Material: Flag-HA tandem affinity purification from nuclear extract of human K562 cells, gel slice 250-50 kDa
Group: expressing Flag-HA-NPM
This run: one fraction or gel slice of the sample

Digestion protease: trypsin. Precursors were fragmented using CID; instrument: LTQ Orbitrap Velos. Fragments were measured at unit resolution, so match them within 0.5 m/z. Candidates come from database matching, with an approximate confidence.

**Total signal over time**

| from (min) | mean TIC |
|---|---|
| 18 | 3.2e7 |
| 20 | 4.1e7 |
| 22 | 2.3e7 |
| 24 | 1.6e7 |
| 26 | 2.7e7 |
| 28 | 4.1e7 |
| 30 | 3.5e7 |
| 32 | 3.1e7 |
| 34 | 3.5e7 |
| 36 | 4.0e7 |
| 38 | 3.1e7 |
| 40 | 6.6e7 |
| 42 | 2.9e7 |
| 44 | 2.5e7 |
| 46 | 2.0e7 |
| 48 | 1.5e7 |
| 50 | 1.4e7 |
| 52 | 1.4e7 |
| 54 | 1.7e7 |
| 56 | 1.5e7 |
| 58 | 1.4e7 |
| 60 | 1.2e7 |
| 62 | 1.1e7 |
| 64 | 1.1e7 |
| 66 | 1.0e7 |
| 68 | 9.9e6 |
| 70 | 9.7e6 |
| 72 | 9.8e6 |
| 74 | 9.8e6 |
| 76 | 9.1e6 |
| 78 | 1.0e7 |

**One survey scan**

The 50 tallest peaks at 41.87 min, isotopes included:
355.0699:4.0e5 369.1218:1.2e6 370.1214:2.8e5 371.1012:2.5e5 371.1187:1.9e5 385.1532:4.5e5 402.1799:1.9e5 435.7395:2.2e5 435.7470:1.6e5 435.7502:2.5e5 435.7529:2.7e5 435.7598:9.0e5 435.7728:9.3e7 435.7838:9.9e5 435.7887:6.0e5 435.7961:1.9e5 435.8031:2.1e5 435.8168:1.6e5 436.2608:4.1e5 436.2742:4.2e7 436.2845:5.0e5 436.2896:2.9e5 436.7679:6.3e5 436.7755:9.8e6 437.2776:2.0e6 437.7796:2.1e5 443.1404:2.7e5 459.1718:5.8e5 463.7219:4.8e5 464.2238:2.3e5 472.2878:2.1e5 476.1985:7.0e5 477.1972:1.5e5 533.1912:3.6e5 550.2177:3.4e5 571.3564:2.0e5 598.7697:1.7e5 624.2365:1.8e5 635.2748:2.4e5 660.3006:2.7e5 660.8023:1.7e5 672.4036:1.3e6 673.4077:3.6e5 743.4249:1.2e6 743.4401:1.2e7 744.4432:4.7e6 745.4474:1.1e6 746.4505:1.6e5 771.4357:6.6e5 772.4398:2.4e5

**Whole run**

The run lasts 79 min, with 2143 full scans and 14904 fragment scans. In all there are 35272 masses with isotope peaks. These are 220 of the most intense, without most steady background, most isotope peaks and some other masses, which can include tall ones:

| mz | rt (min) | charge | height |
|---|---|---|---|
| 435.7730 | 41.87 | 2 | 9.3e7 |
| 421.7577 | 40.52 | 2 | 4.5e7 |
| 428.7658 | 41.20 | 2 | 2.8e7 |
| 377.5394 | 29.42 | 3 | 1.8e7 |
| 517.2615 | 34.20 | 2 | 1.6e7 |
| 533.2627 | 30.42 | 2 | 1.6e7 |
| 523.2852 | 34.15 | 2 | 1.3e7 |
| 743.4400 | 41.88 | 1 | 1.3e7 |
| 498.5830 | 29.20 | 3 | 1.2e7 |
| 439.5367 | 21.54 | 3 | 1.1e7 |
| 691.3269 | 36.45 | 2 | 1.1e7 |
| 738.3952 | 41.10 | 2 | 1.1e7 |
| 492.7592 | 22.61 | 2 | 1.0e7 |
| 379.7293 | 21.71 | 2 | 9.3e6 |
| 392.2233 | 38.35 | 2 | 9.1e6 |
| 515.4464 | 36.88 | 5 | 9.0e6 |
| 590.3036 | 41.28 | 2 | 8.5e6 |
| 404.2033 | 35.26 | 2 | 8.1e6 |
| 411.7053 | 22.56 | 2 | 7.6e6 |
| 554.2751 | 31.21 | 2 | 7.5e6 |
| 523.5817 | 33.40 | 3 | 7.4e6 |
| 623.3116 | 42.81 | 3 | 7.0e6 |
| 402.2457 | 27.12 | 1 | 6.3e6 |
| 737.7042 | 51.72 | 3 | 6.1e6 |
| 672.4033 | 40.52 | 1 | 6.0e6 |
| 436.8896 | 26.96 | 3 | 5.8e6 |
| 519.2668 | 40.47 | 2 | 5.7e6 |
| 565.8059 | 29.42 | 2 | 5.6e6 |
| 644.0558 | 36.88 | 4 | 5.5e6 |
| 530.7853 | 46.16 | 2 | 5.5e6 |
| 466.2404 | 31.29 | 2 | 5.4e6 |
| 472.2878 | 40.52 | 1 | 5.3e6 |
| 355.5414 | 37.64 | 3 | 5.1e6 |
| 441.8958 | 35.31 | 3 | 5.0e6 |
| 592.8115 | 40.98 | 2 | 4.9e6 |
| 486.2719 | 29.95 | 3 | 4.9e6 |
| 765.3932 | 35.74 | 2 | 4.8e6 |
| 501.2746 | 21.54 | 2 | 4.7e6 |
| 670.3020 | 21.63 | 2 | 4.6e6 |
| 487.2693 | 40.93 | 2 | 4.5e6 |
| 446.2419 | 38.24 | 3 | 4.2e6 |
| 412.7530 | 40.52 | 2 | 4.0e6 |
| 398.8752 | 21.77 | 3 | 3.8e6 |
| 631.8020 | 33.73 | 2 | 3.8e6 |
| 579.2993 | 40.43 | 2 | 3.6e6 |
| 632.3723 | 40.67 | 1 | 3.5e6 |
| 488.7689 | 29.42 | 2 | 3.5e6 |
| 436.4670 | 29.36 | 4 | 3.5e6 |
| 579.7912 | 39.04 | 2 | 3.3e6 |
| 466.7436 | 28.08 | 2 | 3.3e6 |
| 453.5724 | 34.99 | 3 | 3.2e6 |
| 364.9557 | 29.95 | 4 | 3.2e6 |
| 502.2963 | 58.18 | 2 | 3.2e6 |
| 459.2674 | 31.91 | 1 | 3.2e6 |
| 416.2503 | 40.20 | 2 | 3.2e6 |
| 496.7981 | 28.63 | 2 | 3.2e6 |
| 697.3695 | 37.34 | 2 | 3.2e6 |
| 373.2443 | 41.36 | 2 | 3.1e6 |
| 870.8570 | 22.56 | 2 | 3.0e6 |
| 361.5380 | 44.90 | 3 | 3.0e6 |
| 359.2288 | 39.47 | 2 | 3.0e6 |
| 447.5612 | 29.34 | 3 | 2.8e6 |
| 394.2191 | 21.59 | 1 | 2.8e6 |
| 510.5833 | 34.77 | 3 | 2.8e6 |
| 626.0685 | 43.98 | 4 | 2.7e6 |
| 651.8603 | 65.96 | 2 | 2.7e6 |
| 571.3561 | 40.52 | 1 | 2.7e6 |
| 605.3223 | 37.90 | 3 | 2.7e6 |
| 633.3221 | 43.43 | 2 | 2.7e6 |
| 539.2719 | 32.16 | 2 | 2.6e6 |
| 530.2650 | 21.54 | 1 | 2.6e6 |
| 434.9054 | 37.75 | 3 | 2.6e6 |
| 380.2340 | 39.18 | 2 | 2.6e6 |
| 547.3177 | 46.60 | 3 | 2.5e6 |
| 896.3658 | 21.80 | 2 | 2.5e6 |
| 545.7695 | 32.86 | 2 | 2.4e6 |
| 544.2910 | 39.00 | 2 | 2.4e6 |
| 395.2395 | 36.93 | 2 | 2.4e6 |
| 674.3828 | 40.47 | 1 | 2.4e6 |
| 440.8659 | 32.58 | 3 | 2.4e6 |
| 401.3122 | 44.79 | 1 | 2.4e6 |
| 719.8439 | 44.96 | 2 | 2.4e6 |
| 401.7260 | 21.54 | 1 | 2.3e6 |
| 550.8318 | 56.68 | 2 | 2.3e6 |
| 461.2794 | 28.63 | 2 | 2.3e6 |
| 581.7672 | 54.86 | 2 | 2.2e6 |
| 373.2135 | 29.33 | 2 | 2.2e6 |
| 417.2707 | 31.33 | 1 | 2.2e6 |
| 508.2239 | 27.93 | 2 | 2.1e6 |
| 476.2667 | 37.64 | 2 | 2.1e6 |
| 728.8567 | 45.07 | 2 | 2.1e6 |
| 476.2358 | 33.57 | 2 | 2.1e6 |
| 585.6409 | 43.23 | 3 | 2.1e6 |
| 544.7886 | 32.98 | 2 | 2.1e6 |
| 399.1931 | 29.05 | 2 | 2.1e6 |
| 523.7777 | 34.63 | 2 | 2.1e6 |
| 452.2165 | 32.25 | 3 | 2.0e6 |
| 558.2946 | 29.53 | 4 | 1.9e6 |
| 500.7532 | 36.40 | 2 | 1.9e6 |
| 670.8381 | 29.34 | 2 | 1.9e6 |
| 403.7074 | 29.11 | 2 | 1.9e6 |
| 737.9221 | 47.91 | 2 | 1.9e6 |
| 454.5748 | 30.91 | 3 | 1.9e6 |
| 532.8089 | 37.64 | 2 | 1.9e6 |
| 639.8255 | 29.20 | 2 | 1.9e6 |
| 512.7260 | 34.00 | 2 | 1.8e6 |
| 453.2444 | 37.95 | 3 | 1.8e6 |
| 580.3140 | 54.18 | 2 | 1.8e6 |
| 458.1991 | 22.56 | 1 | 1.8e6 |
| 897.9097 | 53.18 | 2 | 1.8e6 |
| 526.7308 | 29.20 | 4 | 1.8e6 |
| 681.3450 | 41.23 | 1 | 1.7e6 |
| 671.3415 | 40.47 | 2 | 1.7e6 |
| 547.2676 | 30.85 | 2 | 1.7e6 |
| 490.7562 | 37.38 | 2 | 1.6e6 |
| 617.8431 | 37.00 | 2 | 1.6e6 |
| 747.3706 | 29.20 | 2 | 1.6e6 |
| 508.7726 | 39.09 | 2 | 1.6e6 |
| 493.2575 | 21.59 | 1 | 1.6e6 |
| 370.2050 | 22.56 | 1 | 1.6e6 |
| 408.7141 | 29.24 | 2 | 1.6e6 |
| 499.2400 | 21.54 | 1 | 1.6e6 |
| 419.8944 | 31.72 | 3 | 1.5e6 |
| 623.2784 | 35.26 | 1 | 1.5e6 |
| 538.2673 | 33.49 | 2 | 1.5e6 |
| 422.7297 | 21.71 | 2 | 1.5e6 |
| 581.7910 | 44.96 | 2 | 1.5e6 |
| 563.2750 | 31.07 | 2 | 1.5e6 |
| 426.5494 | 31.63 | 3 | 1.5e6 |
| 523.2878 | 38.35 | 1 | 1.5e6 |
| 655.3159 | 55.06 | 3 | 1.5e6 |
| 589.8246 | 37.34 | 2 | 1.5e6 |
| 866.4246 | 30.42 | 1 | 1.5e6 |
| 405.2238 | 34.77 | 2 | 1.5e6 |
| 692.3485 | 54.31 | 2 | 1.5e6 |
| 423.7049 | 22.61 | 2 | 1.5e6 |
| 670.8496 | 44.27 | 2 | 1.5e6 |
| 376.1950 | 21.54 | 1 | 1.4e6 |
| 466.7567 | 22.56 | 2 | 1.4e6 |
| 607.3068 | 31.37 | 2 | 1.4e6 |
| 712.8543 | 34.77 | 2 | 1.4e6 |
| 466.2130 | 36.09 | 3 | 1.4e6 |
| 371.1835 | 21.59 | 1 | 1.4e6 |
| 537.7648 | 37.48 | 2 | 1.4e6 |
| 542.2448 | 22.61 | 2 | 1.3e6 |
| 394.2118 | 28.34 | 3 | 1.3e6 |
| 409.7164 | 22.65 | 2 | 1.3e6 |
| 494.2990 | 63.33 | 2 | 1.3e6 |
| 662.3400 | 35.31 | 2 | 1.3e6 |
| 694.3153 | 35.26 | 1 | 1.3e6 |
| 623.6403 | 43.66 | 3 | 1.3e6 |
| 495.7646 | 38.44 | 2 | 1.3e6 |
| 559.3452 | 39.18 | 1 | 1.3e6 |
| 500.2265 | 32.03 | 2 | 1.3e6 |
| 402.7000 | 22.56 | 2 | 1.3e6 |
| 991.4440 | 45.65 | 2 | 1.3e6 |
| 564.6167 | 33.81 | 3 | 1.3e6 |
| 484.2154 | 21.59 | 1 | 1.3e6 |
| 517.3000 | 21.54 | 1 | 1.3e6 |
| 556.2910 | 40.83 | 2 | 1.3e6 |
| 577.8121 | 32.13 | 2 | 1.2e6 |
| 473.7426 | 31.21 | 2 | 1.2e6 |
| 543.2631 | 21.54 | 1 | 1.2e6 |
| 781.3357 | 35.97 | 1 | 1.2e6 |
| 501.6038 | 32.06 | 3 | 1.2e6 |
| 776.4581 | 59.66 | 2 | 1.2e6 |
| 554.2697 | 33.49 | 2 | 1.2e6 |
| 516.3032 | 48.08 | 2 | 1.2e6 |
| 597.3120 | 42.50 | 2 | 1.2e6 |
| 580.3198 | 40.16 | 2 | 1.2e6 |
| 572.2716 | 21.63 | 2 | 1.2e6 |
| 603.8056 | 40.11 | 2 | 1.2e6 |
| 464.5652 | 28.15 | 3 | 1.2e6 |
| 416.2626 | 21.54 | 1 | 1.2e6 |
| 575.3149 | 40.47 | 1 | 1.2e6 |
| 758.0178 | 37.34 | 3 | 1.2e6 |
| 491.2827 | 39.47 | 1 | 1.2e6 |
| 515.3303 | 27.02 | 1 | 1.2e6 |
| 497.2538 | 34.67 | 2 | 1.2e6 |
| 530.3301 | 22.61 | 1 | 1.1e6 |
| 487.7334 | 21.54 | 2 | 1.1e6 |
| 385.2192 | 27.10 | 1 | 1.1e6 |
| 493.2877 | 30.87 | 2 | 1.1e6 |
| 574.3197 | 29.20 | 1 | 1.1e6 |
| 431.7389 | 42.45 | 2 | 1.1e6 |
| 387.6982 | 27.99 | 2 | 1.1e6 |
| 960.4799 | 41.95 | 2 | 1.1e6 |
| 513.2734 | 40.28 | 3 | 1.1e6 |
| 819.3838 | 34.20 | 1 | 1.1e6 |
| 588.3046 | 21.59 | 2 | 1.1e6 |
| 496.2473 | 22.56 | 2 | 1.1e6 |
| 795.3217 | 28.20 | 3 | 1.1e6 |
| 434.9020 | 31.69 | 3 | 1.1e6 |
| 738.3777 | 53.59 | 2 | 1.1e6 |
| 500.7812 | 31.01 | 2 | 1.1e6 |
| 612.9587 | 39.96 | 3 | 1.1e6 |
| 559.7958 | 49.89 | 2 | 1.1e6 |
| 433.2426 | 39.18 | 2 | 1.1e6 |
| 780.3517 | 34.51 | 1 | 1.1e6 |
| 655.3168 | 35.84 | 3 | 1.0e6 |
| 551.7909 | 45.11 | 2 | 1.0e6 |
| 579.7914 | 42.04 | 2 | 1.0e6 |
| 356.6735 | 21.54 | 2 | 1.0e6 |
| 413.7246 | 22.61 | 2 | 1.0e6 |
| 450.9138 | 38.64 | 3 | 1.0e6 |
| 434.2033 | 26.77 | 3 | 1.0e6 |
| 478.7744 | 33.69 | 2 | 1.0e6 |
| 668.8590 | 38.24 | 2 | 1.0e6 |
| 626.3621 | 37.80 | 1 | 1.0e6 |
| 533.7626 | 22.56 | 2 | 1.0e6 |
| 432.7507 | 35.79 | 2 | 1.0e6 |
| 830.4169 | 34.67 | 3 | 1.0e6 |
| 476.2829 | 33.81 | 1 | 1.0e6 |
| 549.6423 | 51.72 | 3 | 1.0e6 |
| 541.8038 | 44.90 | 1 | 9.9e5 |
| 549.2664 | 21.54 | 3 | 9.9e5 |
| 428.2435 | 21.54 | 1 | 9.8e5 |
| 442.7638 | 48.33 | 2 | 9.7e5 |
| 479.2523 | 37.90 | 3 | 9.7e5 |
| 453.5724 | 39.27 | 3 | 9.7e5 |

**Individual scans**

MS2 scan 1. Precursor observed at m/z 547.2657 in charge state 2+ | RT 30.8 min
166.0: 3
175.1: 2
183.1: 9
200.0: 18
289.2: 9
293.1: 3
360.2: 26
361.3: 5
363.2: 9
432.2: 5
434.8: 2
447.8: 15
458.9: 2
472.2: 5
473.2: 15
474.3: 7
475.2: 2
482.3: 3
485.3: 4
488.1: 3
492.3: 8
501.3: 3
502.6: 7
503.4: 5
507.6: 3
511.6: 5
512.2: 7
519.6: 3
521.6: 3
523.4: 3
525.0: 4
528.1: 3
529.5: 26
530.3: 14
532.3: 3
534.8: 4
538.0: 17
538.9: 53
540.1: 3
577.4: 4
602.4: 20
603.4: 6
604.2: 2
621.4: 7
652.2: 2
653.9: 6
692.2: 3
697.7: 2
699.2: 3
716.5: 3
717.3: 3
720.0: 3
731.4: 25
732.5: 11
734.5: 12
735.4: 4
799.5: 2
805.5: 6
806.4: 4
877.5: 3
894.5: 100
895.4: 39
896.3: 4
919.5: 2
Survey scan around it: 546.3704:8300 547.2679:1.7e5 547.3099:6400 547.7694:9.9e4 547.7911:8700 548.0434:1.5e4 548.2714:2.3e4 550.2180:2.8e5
Best hit: AQYEEIANR (confident)
From: Keratin, type II cytoskeletal 5 (KRT5, P13647) (or a close relative), a common contaminant
Ion assignments:
175.1  y1
183.1  b2-17
200.0  b2
289.2  y2
360.2  y3
361.3  y3 iso1
363.2  b3
447.8  y7(2+)
473.2  y4
492.3  b4
602.4  y5
621.4  b5
717.3  b6-17
731.4  y6
732.5  y6 iso1
734.5  b6
735.4  b6 iso1
805.5  b7
877.5  y7-17
894.5  y7
895.4  y7 iso1
919.5  b8

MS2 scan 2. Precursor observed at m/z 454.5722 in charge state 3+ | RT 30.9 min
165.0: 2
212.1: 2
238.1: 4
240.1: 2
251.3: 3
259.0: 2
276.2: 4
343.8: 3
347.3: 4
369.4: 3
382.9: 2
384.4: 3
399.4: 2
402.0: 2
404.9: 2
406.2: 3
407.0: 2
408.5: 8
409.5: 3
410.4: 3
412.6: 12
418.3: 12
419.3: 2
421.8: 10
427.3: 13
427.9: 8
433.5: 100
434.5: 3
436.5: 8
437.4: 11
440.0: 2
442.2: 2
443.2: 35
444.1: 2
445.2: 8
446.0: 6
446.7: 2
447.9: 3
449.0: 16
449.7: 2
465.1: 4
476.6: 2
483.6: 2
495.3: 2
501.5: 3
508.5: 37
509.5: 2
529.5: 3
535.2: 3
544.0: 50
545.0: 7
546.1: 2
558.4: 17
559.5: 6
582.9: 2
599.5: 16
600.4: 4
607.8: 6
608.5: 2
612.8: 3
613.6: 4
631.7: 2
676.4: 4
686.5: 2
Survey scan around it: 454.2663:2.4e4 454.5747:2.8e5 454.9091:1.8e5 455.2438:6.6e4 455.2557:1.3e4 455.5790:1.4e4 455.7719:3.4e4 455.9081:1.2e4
Best hit: M[Oxidation]QASIEKGGSLPK (confident)
From: Nucleophosmin (NPM1, P06748)
Ion assignments:
276.2  b2
343.8  y7(2+)
347.3  b3
408.5  y8(2+)
427.3  y4-17
449.0  parent-18(3+)
501.5  y5
508.5  y10(2+)
544.0  y11(2+)
558.4  y6
559.5  y6 iso1
676.4  b6
686.5  y7

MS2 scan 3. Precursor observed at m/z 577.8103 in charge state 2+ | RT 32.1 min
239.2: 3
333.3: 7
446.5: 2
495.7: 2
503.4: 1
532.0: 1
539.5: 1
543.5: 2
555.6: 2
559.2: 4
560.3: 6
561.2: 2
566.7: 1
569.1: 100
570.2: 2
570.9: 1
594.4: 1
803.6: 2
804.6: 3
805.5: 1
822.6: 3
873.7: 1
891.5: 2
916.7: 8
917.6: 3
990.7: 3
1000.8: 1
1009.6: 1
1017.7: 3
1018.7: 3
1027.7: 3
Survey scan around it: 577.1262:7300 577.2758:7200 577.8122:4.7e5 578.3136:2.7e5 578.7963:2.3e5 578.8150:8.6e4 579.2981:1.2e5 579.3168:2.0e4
Best hit: HTLNQIDSVK (confident)
From: Alpha-2-HS-glycoprotein (AHSG, P12763, Bos taurus), a common contaminant
Ion assignments:
239.2  b2
333.3  y3
569.1  parent-18(2+)
594.4  b5
804.6  b7-18
822.6  b7
916.7  y8
917.6  y8 iso1
990.7  b9-18
1017.7  y9

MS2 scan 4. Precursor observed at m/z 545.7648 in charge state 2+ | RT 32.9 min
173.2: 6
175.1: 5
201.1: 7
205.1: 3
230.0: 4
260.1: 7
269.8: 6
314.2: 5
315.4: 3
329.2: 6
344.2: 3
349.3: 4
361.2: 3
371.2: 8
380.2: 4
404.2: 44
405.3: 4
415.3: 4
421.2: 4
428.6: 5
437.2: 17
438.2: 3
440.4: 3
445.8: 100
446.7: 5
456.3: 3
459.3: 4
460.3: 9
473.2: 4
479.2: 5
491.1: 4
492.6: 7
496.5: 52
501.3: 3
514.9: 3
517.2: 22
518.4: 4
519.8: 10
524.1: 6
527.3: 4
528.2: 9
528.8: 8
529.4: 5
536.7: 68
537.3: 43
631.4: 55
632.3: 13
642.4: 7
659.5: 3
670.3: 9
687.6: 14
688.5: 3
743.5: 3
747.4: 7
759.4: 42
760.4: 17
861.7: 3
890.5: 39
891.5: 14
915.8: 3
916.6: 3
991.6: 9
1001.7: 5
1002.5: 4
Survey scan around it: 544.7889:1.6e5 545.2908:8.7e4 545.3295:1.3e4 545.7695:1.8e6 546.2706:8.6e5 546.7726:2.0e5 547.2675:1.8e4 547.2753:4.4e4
Best hit: VTMQNLNDR (confident)
From: Keratin, type I cytoskeletal 10 (KRT10, P13645) (or a close relative), a common contaminant
Ion assignments:
173.2  a2
175.1  y1
201.1  b2
314.2  b3-18
404.2  y3
405.3  y3 iso1
445.8  y7(2+)
460.3  b4
496.5  y8(2+)
517.2  y4
536.7  parent-18(2+)
631.4  y5
632.3  y5 iso1
670.3  b6-17
687.6  b6
688.5  b6 iso1
759.4  y6
760.4  y6 iso1
890.5  y7
891.5  y7 iso1
916.6  b8
991.6  y8

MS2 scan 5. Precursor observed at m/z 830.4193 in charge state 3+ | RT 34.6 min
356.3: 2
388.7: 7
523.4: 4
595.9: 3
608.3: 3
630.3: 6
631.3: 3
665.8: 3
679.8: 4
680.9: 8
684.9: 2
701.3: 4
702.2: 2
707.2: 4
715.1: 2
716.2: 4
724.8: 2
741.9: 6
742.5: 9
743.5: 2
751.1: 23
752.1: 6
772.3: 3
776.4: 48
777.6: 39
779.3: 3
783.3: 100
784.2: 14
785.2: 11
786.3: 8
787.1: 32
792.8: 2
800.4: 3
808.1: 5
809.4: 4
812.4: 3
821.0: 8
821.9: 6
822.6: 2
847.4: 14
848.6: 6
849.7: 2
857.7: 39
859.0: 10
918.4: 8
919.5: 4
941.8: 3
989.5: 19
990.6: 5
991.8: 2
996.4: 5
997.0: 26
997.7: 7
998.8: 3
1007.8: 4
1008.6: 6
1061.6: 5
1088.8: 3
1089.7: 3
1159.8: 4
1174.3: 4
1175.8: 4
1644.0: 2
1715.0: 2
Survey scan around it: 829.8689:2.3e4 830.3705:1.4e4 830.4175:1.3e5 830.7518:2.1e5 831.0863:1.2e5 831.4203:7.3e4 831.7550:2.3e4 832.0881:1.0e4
Best hit: AAPEEPQQRPPEAVAAAPAGTTSSR (probable)
From: E3 ubiquitin-protein ligase ZFP91 (ZFP91, Q96JP5)
Ion assignments:
388.7  y8(2+)
608.3  y6
665.8  b12(2+)
701.3  b13(2+)
751.1  b14(2+)
776.4  y8
783.3  y23(3+)
847.4  y9
857.7  b17(2+)
918.4  y10
919.5  y10 iso1
989.5  y11
990.6  y11 iso1
997.0  y20(2+)
1159.8  y13
1174.3  y23(2+)

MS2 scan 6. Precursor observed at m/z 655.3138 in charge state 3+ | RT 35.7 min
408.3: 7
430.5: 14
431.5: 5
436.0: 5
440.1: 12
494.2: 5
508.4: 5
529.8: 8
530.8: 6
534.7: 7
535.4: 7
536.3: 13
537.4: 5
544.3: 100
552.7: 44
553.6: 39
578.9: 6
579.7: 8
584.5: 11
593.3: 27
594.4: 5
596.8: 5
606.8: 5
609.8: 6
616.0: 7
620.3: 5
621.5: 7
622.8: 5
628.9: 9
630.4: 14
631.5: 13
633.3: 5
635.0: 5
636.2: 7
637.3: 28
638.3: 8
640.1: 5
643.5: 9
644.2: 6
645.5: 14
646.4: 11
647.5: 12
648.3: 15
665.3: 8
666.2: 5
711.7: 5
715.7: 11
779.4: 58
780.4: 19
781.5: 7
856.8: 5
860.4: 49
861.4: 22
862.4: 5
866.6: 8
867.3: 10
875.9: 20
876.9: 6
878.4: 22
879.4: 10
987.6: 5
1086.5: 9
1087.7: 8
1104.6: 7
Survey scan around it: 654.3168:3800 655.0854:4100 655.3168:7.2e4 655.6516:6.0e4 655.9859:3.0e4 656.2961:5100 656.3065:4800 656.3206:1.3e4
Best hit: VNPHSLPDPEVNEQSSSK (confident)
From: Ribonucleases P/MRP protein subunit POP1 (POP1, Q99575)
Ion assignments:
408.3  y4
536.3  y5
537.4  y5 iso1
544.3  b10(2+)
552.7  y10(2+)
584.5  b11-18(2+) or y16(3+)
593.3  b11(2+)
620.3  a6
630.4  b6-18
648.3  b6 or y6-17
665.3  y6
666.2  y6 iso1
715.7  y13(2+)
779.4  y7
780.4  y7 iso1
860.4  b8
875.9  y16(2+)
878.4  y8
879.4  y8 iso1
1086.5  b10
1104.6  y10

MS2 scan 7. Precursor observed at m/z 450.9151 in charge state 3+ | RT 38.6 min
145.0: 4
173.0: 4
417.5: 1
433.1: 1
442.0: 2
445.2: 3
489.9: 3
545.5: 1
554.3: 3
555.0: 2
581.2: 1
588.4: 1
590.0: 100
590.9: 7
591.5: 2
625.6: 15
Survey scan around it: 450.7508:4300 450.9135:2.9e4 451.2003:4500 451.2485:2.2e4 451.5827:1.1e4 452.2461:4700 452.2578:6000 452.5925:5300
Best hit: TAAENEFVTLKK (confident)
From: Keratin, type II cytoskeletal 6C (KRT6C, P48668) (or a close relative), a common contaminant
Ion assignments:
145.0  a2
173.0  b2
445.2  parent-18(3+)
489.9  y8(2+)
554.3  y9(2+)
590.0  y10(2+)
625.6  y11(2+)

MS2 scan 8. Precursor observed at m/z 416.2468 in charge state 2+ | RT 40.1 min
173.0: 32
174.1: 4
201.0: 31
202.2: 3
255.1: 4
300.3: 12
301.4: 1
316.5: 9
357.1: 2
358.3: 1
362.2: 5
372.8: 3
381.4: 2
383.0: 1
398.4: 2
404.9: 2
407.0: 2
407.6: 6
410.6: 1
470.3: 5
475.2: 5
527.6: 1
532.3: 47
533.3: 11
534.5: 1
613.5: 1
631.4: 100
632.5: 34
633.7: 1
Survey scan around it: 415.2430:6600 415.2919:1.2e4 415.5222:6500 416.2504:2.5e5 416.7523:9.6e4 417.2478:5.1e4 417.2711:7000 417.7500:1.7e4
Best hit: SLVGLGGTK (confident)
From: Keratin, type II cytoskeletal 2 epidermal (KRT2, P35908) (or a close relative), a common contaminant
Ion assignments:
173.0  a2
201.0  b2
300.3  b3
316.5  y7(2+)
362.2  y4
372.8  y8(2+)
470.3  b5
475.2  y5
532.3  y6
533.3  y6 iso1
631.4  y7
632.5  y7 iso1

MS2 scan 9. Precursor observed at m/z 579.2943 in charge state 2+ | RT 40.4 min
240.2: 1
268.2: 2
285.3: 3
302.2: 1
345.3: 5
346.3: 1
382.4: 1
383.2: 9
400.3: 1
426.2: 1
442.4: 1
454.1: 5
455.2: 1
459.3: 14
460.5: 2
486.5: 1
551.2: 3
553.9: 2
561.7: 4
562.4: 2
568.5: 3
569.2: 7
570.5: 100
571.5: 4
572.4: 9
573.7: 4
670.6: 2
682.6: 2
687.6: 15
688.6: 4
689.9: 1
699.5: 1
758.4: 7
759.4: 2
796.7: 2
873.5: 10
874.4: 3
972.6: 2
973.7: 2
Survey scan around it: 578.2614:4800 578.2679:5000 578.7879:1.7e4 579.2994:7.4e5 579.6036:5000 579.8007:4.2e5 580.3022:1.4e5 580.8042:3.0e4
Best hit: QGVDADINGLR (confident)
From: Keratin, type I cytoskeletal 9 (KRT9, P35527) (or a close relative), a common contaminant
Ion assignments:
268.2  b3-17
285.3  b3
345.3  y3
383.2  b4-17
459.3  y4
569.2  b6-17
570.5  parent-18(2+)
572.4  y5
687.6  y6
688.6  y6 iso1
758.4  y7
759.4  y7 iso1
873.5  y8
874.4  y8 iso1
972.6  y9

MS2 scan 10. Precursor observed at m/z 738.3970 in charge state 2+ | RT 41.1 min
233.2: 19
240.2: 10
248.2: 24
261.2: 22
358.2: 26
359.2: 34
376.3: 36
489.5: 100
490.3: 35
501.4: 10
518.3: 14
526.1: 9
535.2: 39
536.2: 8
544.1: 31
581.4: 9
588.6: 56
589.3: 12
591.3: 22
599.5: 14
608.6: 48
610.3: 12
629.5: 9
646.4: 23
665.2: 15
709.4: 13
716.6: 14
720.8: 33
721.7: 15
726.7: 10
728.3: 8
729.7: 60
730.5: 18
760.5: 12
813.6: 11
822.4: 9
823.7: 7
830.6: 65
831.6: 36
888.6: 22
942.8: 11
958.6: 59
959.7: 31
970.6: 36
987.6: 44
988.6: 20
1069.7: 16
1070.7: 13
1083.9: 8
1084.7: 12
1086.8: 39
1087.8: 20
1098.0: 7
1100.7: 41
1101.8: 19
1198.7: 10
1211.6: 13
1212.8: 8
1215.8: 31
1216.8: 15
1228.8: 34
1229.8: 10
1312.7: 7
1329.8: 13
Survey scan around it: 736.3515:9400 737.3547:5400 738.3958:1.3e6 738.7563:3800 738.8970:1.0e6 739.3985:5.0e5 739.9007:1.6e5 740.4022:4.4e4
Best hit: FLEQQNQVLQTK (confident)
From: Keratin, type II cytoskeletal 1 (KRT1, P04264) (or a close relative), a common contaminant
Ion assignments:
233.2  a2
248.2  y2
261.2  b2
359.2  y6(2+)
376.3  y3
489.5  y4
490.3  y4 iso1
501.4  b4-17
518.3  b4
544.1  y9(2+)
588.6  y5
608.6  y10(2+)
629.5  b5-17
646.4  b5
665.2  y11(2+)
716.6  y6
729.7  parent-18(2+)
760.5  b6
813.6  y7-17
830.6  y7
831.6  y7 iso1
888.6  b7
958.6  y8
959.7  y8 iso1
970.6  b8-17
987.6  b8
988.6  b8 iso1
1069.7  y9-17
1070.7  y9-17 iso1
1086.8  y9
1087.8  y9 iso1
1100.7  b9
1101.8  b9 iso1
1215.8  y10
1216.8  y10 iso1
1228.8  b10
1229.8  b10 iso1
1312.7  b11-17
1329.8  b11

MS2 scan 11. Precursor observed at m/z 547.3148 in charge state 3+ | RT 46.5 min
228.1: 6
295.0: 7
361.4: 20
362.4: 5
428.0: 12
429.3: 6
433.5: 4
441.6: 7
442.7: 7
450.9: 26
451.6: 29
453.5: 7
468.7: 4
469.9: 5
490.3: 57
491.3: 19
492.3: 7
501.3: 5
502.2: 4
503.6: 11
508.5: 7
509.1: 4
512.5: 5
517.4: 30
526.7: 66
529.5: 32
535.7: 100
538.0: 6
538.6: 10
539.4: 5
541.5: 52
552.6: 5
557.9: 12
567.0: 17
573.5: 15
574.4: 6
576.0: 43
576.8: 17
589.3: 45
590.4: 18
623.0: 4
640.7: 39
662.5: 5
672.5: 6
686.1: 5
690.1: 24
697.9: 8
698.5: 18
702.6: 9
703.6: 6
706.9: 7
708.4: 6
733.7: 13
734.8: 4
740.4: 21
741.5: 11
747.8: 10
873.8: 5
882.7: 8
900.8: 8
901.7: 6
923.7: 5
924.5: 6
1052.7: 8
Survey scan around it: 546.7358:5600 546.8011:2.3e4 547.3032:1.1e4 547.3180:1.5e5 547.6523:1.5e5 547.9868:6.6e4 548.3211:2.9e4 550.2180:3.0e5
Best hit: KVPQVSTPTLVEVSR (confident)
From: Albumin (ALB, P02769, Bos taurus), a common contaminant
Ion assignments:
228.1  b2
361.4  y3
362.4  y3 iso1
450.9  y8(2+)
453.5  b4
469.9  b9(2+)
490.3  y4
491.3  y4 iso1
501.3  y9(2+)
517.4  b10-18(2+)
526.7  b10(2+)
541.5  parent-18(3+)
567.0  b11-18(2+)
576.0  b11(2+)
589.3  y5
590.4  y5 iso1
640.7  b12(2+)
690.1  b13(2+)
702.6  y6
706.9  y13(2+)
733.7  b14(2+)
740.4  b7
741.5  b7 iso1

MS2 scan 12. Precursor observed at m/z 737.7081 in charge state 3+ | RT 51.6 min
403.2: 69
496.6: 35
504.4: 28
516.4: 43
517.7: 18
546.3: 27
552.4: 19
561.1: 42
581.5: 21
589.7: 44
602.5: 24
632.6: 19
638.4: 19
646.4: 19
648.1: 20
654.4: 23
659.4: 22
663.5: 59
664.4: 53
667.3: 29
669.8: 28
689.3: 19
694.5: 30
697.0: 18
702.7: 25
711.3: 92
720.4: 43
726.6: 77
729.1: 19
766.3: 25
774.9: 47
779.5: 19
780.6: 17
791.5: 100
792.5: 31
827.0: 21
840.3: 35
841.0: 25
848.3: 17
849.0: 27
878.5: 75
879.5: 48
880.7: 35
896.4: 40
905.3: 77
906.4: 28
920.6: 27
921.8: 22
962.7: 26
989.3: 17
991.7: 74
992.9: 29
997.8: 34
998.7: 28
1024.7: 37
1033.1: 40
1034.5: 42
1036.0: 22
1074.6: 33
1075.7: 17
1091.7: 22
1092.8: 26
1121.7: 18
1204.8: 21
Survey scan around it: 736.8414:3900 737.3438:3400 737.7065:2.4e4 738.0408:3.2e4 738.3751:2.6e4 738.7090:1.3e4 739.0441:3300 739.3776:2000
Best hit: LGEHNIDVLEGNEQFINAAK (confident)
From: Trypsin (P00761, Sus scrofa), a common contaminant
Ion assignments:
403.2  y4
496.6  b9(2+)
516.4  y5
546.3  y10(2+)
561.1  b10(2+)
589.7  b11(2+)
663.5  y6
711.3  b13(2+)
779.5  b7
791.5  y7
792.5  y7 iso1
878.5  b8
879.5  b8 iso1
905.3  b16(2+)
920.6  y8
991.7  b9
997.8  b18(2+)
1033.1  b19(2+)
1034.5  y9
1091.7  y10

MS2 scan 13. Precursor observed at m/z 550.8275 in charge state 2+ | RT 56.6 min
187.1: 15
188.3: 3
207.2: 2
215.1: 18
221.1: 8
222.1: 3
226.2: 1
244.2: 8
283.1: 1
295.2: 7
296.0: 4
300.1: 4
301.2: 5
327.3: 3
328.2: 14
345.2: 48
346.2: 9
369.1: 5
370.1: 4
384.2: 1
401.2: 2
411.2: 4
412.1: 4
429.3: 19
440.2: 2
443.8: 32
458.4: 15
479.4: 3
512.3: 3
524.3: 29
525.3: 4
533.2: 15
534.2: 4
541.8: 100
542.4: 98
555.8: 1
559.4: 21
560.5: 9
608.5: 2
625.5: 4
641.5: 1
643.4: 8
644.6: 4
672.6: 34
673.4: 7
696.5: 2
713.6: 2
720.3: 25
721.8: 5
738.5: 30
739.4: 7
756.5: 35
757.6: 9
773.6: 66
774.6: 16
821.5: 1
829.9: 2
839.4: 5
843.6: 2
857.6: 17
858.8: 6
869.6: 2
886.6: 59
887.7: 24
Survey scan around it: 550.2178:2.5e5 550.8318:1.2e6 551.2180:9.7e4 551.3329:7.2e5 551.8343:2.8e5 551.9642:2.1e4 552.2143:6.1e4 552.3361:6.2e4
Best hit: DVLTITLTPK (confident)
Ion assignments:
187.1  a2
215.1  b2
226.2  y2-18
244.2  y2
327.3  y3-18
328.2  b3
345.2  y3
401.2  a4
411.2  b4-18
429.3  b4
443.8  y8(2+)
458.4  y4
524.3  b5-18
525.3  b5-18 iso1
541.8  parent-18(2+)
559.4  y5
560.5  y5 iso1
625.5  b6-18
643.4  b6
644.6  b6 iso1
672.6  y6
673.4  y6 iso1
738.5  b7-18
739.4  b7-18 iso1
756.5  b7
757.6  b7 iso1
773.6  y7
774.6  y7 iso1
857.6  b8
858.8  b8 iso1
869.6  y8-17
886.6  y8
887.7  y8 iso1

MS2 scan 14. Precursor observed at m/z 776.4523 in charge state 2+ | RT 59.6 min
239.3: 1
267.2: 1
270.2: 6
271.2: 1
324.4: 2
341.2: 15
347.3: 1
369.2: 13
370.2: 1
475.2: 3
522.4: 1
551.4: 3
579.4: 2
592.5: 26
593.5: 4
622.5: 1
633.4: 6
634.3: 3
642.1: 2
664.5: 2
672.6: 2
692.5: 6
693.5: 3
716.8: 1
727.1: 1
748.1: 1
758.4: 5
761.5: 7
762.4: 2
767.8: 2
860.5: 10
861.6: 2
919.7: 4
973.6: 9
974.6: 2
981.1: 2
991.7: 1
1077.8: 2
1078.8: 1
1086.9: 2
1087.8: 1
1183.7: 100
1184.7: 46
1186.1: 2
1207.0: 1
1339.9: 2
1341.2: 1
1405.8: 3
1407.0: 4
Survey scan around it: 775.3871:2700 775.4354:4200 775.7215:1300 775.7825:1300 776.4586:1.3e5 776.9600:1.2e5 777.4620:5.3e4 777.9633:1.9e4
Best hit: VLGVPIIVQASQAEK (confident)
From: RNA-binding protein 39 (RBM39, Q14498)
Ion assignments:
270.2  b3
341.2  a4
369.2  b4
370.2  b4 iso1
475.2  y4
551.4  a6
579.4  b6
592.5  y11(2+)
633.4  y6
634.3  y6 iso1
664.5  a7
692.5  b7
693.5  b7 iso1
761.5  y7
762.4  y7 iso1
860.5  y8
861.6  y8 iso1
919.7  b9
973.6  y9
974.6  y9 iso1
1183.7  y11
1184.7  y11 iso1
1339.9  y13
1405.8  b14
1407.0  b14 iso1

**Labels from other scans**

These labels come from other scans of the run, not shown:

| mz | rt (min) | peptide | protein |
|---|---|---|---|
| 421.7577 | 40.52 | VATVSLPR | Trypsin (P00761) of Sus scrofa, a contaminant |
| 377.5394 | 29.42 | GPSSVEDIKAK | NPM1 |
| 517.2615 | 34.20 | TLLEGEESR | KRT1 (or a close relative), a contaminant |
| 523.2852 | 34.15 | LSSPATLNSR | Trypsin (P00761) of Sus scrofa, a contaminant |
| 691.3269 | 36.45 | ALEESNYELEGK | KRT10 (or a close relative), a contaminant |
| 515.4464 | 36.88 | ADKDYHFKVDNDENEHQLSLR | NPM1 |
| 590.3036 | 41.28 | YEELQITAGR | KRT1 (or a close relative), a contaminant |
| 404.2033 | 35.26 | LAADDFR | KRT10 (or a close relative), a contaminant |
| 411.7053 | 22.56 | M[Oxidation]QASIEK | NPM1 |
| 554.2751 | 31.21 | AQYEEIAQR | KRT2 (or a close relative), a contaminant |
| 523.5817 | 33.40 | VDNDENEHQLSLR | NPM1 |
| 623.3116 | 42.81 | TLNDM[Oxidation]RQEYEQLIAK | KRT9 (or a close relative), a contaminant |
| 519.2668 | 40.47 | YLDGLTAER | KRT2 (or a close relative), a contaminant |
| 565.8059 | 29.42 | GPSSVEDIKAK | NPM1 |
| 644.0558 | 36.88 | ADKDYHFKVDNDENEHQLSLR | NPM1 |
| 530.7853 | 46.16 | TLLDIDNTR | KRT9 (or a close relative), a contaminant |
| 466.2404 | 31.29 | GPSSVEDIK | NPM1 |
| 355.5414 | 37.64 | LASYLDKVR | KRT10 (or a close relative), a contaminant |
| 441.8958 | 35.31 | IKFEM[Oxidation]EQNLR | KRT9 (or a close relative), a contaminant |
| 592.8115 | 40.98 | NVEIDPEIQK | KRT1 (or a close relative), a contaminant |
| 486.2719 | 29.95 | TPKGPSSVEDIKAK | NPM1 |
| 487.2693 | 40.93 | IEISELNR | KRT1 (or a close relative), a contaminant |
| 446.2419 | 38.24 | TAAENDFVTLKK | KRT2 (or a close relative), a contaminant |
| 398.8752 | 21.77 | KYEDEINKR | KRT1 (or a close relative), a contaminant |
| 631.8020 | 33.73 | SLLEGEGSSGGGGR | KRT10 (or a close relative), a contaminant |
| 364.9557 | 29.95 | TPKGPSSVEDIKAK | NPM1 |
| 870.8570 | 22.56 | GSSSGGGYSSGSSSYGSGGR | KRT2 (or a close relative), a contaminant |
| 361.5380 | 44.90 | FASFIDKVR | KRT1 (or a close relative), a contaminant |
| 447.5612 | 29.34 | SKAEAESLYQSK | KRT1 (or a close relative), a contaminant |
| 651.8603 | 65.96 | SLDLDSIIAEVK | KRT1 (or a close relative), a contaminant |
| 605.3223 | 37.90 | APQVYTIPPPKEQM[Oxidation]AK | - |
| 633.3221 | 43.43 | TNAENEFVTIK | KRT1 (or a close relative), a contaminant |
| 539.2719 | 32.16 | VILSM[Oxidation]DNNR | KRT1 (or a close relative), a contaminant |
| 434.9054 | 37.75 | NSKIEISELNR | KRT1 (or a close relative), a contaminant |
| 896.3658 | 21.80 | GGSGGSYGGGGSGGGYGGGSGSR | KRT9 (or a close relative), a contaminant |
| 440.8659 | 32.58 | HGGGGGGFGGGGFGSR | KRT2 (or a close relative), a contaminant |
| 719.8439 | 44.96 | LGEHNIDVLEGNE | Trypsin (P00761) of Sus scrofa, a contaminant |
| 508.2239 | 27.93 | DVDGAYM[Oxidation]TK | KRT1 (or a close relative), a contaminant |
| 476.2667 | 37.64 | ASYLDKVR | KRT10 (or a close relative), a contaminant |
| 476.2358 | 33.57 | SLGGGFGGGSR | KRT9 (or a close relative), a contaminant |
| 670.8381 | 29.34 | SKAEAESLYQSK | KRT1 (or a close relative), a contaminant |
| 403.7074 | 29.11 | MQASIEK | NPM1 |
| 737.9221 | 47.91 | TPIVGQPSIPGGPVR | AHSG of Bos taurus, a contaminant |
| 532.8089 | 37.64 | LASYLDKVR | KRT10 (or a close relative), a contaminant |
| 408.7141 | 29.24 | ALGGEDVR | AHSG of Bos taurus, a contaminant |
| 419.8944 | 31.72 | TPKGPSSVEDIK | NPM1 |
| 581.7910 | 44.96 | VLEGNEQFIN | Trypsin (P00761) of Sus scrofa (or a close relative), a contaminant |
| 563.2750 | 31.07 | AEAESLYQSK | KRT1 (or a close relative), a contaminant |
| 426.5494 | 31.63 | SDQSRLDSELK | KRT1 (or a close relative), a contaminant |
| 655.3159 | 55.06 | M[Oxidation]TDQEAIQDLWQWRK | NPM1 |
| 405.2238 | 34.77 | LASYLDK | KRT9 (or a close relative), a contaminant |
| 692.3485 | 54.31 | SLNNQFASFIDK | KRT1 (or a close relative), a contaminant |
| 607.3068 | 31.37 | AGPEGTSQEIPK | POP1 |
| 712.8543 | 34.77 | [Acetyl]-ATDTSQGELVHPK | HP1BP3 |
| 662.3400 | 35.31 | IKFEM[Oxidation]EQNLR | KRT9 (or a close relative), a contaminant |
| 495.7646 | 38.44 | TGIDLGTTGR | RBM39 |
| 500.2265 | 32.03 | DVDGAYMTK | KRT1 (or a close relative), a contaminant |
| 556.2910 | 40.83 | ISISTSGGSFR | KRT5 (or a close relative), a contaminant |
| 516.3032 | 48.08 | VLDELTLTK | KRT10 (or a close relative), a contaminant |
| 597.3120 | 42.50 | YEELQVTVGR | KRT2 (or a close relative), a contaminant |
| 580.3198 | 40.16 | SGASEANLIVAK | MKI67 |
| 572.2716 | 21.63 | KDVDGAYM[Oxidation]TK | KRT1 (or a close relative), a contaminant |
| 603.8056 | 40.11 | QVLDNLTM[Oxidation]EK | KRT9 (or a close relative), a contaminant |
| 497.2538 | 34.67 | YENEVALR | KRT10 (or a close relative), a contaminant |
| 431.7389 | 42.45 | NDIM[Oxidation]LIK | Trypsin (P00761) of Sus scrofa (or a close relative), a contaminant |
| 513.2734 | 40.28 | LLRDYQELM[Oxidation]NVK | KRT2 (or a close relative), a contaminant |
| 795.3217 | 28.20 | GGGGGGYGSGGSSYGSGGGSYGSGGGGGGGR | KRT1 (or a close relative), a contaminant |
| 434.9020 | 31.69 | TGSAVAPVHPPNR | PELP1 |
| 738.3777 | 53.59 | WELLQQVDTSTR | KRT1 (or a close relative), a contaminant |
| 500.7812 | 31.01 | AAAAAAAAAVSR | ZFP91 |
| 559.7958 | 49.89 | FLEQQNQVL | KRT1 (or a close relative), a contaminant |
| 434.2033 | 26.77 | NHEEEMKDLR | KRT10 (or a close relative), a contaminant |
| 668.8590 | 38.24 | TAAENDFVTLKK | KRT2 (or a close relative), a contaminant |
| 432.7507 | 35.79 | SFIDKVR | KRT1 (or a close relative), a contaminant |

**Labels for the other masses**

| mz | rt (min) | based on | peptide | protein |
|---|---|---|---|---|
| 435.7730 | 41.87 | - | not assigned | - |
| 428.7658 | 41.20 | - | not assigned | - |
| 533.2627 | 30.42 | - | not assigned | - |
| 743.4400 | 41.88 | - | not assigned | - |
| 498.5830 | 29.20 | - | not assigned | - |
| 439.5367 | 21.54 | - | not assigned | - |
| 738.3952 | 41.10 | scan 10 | FLEQQNQVLQTK | KRT1 (or a close relative), a contaminant |
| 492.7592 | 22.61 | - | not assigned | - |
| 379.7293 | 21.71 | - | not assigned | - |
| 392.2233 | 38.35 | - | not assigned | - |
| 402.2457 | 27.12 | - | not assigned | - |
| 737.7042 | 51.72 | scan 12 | LGEHNIDVLEGNEQFINAAK | Trypsin (P00761) of Sus scrofa, a contaminant |
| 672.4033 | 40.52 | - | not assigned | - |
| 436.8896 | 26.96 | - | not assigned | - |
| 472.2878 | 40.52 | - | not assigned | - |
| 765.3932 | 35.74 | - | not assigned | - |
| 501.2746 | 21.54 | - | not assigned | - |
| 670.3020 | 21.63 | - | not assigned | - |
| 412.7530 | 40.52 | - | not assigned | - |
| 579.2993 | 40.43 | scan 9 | QGVDADINGLR | KRT9 (or a close relative), a contaminant |
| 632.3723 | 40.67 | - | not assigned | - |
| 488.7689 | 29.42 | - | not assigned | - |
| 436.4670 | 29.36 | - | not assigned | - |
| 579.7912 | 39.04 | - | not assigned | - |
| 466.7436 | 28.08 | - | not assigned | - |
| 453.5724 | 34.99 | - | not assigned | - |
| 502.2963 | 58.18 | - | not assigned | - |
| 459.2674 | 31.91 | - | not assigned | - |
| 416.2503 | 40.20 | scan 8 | SLVGLGGTK | KRT2 (or a close relative), a contaminant |
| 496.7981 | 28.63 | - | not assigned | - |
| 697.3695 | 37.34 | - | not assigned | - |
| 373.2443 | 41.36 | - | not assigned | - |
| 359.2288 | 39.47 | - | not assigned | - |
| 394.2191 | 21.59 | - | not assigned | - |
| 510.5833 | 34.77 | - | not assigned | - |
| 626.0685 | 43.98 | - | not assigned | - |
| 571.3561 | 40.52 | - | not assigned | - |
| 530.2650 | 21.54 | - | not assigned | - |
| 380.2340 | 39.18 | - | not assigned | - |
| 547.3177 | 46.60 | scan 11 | KVPQVSTPTLVEVSR | ALB of Bos taurus, a contaminant |
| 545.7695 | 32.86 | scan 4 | VTMQNLNDR | KRT10 (or a close relative), a contaminant |
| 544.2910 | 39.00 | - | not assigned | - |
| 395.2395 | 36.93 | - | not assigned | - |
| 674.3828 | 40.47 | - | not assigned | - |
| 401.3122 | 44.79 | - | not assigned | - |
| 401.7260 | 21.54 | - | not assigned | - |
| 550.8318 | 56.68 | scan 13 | DVLTITLTPK | - |
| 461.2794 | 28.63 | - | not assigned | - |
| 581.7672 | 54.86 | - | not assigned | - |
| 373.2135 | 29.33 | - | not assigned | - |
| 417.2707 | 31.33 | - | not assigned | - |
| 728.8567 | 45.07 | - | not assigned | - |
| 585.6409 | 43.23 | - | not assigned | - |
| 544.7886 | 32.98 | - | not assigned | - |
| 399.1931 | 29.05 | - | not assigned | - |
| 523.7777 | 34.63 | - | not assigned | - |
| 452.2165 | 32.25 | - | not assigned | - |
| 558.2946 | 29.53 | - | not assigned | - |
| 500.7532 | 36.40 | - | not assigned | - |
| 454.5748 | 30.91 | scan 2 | M[Oxidation]QASIEKGGSLPK | NPM1 |
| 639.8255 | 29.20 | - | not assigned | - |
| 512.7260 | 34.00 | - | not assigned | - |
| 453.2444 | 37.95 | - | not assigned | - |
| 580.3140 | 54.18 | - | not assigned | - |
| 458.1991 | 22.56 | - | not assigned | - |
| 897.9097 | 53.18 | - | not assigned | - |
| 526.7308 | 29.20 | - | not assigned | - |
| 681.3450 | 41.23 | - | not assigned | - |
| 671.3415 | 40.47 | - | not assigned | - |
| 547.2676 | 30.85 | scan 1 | AQYEEIANR | KRT5 (or a close relative), a contaminant |
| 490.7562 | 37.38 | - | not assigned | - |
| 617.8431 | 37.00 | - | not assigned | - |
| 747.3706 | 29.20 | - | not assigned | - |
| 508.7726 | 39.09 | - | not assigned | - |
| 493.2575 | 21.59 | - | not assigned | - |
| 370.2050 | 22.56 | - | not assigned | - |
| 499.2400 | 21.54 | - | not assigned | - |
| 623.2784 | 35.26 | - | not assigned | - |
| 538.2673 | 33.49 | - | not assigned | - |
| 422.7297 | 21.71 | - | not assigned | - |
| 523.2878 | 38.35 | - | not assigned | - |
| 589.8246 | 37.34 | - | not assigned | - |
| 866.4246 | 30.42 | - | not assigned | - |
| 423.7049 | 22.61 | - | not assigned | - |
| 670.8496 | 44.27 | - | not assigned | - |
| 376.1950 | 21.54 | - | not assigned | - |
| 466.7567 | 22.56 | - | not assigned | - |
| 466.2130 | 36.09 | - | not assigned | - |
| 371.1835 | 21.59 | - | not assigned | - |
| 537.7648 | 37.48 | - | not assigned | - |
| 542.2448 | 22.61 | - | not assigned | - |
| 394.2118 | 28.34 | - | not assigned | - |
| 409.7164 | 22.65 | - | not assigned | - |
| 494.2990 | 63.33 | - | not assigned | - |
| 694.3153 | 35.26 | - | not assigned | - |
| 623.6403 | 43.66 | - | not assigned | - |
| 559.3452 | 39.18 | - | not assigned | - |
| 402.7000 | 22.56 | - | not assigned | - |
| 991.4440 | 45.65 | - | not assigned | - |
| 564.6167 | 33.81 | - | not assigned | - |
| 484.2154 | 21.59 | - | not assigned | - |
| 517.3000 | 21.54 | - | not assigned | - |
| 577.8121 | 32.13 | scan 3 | HTLNQIDSVK | AHSG of Bos taurus, a contaminant |
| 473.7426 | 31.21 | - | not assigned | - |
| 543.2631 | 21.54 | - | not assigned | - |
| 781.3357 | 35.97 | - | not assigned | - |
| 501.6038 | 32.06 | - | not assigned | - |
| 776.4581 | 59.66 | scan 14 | VLGVPIIVQASQAEK | RBM39 |
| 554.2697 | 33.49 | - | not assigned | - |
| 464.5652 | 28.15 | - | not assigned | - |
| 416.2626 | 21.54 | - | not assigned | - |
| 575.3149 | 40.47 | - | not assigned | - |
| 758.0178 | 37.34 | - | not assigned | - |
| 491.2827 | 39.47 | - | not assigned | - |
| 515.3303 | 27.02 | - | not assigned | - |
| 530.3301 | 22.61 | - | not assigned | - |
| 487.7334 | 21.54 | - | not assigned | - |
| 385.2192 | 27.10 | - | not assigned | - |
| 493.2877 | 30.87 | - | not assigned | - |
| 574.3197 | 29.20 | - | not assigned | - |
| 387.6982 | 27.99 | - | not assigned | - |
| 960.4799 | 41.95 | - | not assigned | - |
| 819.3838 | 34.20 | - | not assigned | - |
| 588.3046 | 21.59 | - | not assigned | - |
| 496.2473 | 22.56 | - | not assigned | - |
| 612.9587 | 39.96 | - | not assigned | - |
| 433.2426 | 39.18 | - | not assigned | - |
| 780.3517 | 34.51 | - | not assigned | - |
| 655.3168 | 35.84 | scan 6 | VNPHSLPDPEVNEQSSSK | POP1 |
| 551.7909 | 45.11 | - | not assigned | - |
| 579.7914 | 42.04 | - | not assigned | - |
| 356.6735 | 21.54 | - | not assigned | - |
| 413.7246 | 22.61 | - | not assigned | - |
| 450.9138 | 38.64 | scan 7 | TAAENEFVTLKK | KRT6C (or a close relative), a contaminant |
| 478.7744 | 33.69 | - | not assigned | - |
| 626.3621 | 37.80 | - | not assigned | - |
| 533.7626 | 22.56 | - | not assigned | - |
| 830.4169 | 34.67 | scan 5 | AAPEEPQQRPPEAVAAAPAGTTSSR | ZFP91 |
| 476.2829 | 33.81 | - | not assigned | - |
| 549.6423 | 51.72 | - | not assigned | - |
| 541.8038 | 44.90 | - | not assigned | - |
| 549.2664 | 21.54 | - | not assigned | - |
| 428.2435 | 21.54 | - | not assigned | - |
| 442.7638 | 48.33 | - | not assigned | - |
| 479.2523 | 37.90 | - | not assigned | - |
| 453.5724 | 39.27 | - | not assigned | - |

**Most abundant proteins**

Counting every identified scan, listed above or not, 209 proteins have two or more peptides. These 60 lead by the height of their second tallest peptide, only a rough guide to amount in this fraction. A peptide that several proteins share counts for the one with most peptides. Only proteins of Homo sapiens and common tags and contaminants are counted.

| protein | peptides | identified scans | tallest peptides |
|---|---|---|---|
| Keratin, type II cytoskeletal 1 (KRT1, P04264), a common contaminant | 72 | 137 | 5.1e7 1.6e7 1.6e7 |
| Trypsin (P00761, Sus scrofa), a common contaminant | 14 | 24 | 4.5e7 1.3e7 6.1e6 |
| Keratin, type I cytoskeletal 10 (KRT10, P13645), a common contaminant | 46 | 64 | 1.1e7 1.1e7 8.1e6 |
| Nucleophosmin (NPM1, P06748) | 25 | 42 | 1.8e7 1.0e7 9.0e6 |
| Keratin, type I cytoskeletal 9 (KRT9, P35527), a common contaminant | 56 | 112 | 2.6e7 9.5e6 7.0e6 |
| Keratin, type II cytoskeletal 2 epidermal (KRT2, P35908), a common contaminant | 45 | 83 | 7.5e6 5.7e6 4.1e6 |
| Albumin (ALB, P02769, Bos taurus), a common contaminant | 16 | 18 | 2.5e6 2.4e6 1.1e6 |
| Alpha-2-HS-glycoprotein (AHSG, P12763, Bos taurus), a common contaminant | 13 | 16 | 1.9e6 1.6e6 1.2e6 |
| Keratin, type II cytoskeletal 5 (KRT5, P13647), a common contaminant | 15 | 20 | 1.7e6 1.3e6 5.4e5 |
| Heat shock cognate 71 kDa protein (HSPA8, P11142) | 30 | 48 | 2.1e6 1.2e6 1.1e6 |
| RNA-binding protein 39 (RBM39, Q14498) | 22 | 34 | 1.3e6 1.2e6 9.0e5 |
| Ribonucleases P/MRP protein subunit POP1 (POP1, Q99575) | 29 | 39 | 1.4e6 1.1e6 1.0e6 |
| Keratin, type II cytoskeletal 6C (KRT6C, P48668) (or a close relative), a common contaminant | 28 | 36 | 1.2e6 1.0e6 8.4e5 |
| E3 ubiquitin-protein ligase ZFP91 (ZFP91, Q96JP5) | 4 | 5 | 1.1e6 1.0e6 6.3e5 |
| Myeloid leukemia factor 1 (MLF1, P58340) | 11 | 12 | 2.7e6 9.2e5 6.4e5 |
| Proliferation marker protein Ki-67 (MKI67, P46013) | 36 | 43 | 1.2e6 6.9e5 6.4e5 |
| Keratin, type I cytoskeletal 14 (KRT14, P02533), a common contaminant | 16 | 17 | 1.0e6 6.9e5 3.2e5 |
| Probable ATP-dependent RNA helicase DDX27 (DDX27, Q96GQ7) | 31 | 36 | 6.5e5 6.2e5 4.6e5 |
| Melanoma-associated antigen D2 (MAGED2, Q9UNF1) | 14 | 16 | 8.2e5 6.1e5 4.1e5 |
| Coiled-coil domain-containing protein 86 (CCDC86, Q9H6F5) | 9 | 12 | 9.6e5 5.5e5 2.8e5 |
| Sentrin-specific protease 5 (SENP5, Q96HI0) | 25 | 30 | 7.0e5 5.1e5 4.0e5 |
| Heterochromatin protein 1-binding protein 3 (HP1BP3, Q5SSJ5) | 11 | 12 | 1.4e6 4.4e5 3.9e5 |
| Nucleolar RNA helicase 2 (DDX21, Q9NR30) | 30 | 34 | 4.9e5 4.3e5 3.8e5 |
| Proline-, glutamic acid- and leucine-rich protein 1 (PELP1, Q8IZL8) | 12 | 15 | 1.1e6 4.2e5 3.6e5 |
| Ribosomal biogenesis protein LAS1L (LAS1L, Q9Y4W2) | 14 | 18 | 5.9e5 4.1e5 3.9e5 |
| Large ribosomal subunit protein eL6 (RPL6, Q02878) | 6 | 6 | 4.7e5 4.0e5 3.7e5 |
| Heat shock 70 kDa protein 1A (HSPA1A, P0DMV8) | 20 | 28 | 5.9e5 3.8e5 2.9e5 |
| Alpha-1-antiproteinase (SERPINA1, P34955, Bos taurus), a common contaminant | 9 | 10 | 4.5e5 3.5e5 3.5e5 |
| Lysine-specific demethylase 9 (RSBN1, Q5VWQ0) | 16 | 17 | 3.5e5 3.2e5 2.6e5 |
| Moesin (MSN, P26038) | 13 | 16 | 3.4e5 3.2e5 1.7e5 |
| Holliday junction recognition protein (HJURP, Q8NCD3) | 10 | 10 | 5.9e5 3.1e5 2.4e5 |
| SWI/SNF-related matrix-associated actin-dependent regulator of chromatin subfamily A member 5 (SMARCA5, O60264) | 25 | 31 | 5.4e5 3.0e5 2.4e5 |
| Nucleolus and neural progenitor protein (NEPRO, Q6NW34) | 11 | 14 | 3.3e5 3.0e5 2.9e5 |
| Probable ATP-dependent RNA helicase DDX56 (DDX56, Q9NY93) | 14 | 18 | 7.0e5 2.9e5 2.7e5 |
| Keratin, type II cytoskeletal 6A (KRT6A, P02538), a common contaminant | 2 | 2 | 9.9e5 2.8e5 |
| Heterogeneous nuclear ribonucleoprotein M (HNRNPM, P52272) | 11 | 16 | 2.9e5 2.7e5 1.6e5 |
| Histone H1.3 (H1-3, P16402) | 8 | 8 | 5.3e5 2.7e5 1.5e5 |
| RRP12-like protein (RRP12, Q5JTH9) | 12 | 15 | 2.7e5 2.6e5 2.4e5 |
| Nucleolar complex protein 4 homolog (NOC4L, Q9BVI4) | 6 | 6 | 3.0e5 2.6e5 1.2e5 |
| Keratin, type I cytoskeletal 16 (KRT16, P08779), a common contaminant | 8 | 10 | 3.2e5 2.5e5 2.1e5 |
| Hemoglobin subunit alpha (HBA, P01966, Bos taurus), a common contaminant | 6 | 7 | 4.2e5 2.5e5 1.3e5 |
| Sentrin-specific protease 3 (SENP3, Q9H4L4) | 8 | 15 | 3.1e5 2.4e5 2.2e5 |
| Polynucleotide 5'-hydroxyl-kinase NOL9 (NOL9, Q5SY16) | 8 | 8 | 7.9e5 2.3e5 9.5e4 |
| Ribosomal L1 domain-containing protein 1 (RSL1D1, O76021) | 8 | 8 | 4.5e5 2.2e5 8.8e4 |
| Semenogelin-1 (SEMG1, P04279) | 5 | 5 | 4.2e5 2.1e5 1.7e5 |
| ATP-dependent RNA helicase A (DHX9, Q08211) | 13 | 16 | 2.3e5 1.9e5 1.1e5 |
| Probable ATP-dependent RNA helicase DDX17 (DDX17, Q92841) | 14 | 17 | 2.0e5 1.8e5 1.3e5 |
| Nucleolar protein 14 (NOP14, P78316) | 11 | 14 | 4.3e5 1.8e5 1.4e5 |
| Guanine nucleotide-binding protein-like 3 (GNL3, Q9BVP2) | 9 | 10 | 4.6e5 1.8e5 1.8e5 |
| Antithrombin-III (SERPINC1, P41361, Bos taurus), a common contaminant | 8 | 10 | 1.9e5 1.8e5 1.7e5 |
| Transcriptional repressor CTCF (CTCF, P49711) | 4 | 4 | 2.2e5 1.8e5 5.3e4 |
| Hemoglobin fetal subunit beta (P02081, Bos taurus), a common contaminant | 5 | 5 | 2.0e5 1.7e5 1.0e5 |
| Lysine-specific demethylase RSBN1L (RSBN1L, Q6PCB5) | 10 | 11 | 5.1e5 1.6e5 1.6e5 |
| ATP-dependent RNA helicase DHX15 (DHX15, O43143) | 9 | 9 | 1.9e5 1.6e5 1.2e5 |
| Serotransferrin (TF, Q29443, Bos taurus), a common contaminant | 6 | 6 | 3.0e5 1.6e5 1.0e5 |
| Heterogeneous nuclear ribonucleoprotein U (HNRNPU, Q00839) | 8 | 8 | 1.8e5 1.5e5 1.4e5 |
| Large ribosomal subunit protein uL23 (RPL23A, P62750) | 7 | 8 | 1.9e5 1.5e5 1.0e5 |
| pre-rRNA 2'-O-ribose RNA methyltransferase FTSJ3 (FTSJ3, Q8IY81) | 15 | 17 | 2.5e5 1.4e5 1.0e5 |
| Complement C3 (C3, Q2UVX4, Bos taurus), a common contaminant | 11 | 13 | 2.8e5 1.4e5 1.3e5 |
| ATP-dependent RNA helicase DDX54 (DDX54, Q8TDD1) | 10 | 11 | 2.5e5 1.3e5 8.4e4 |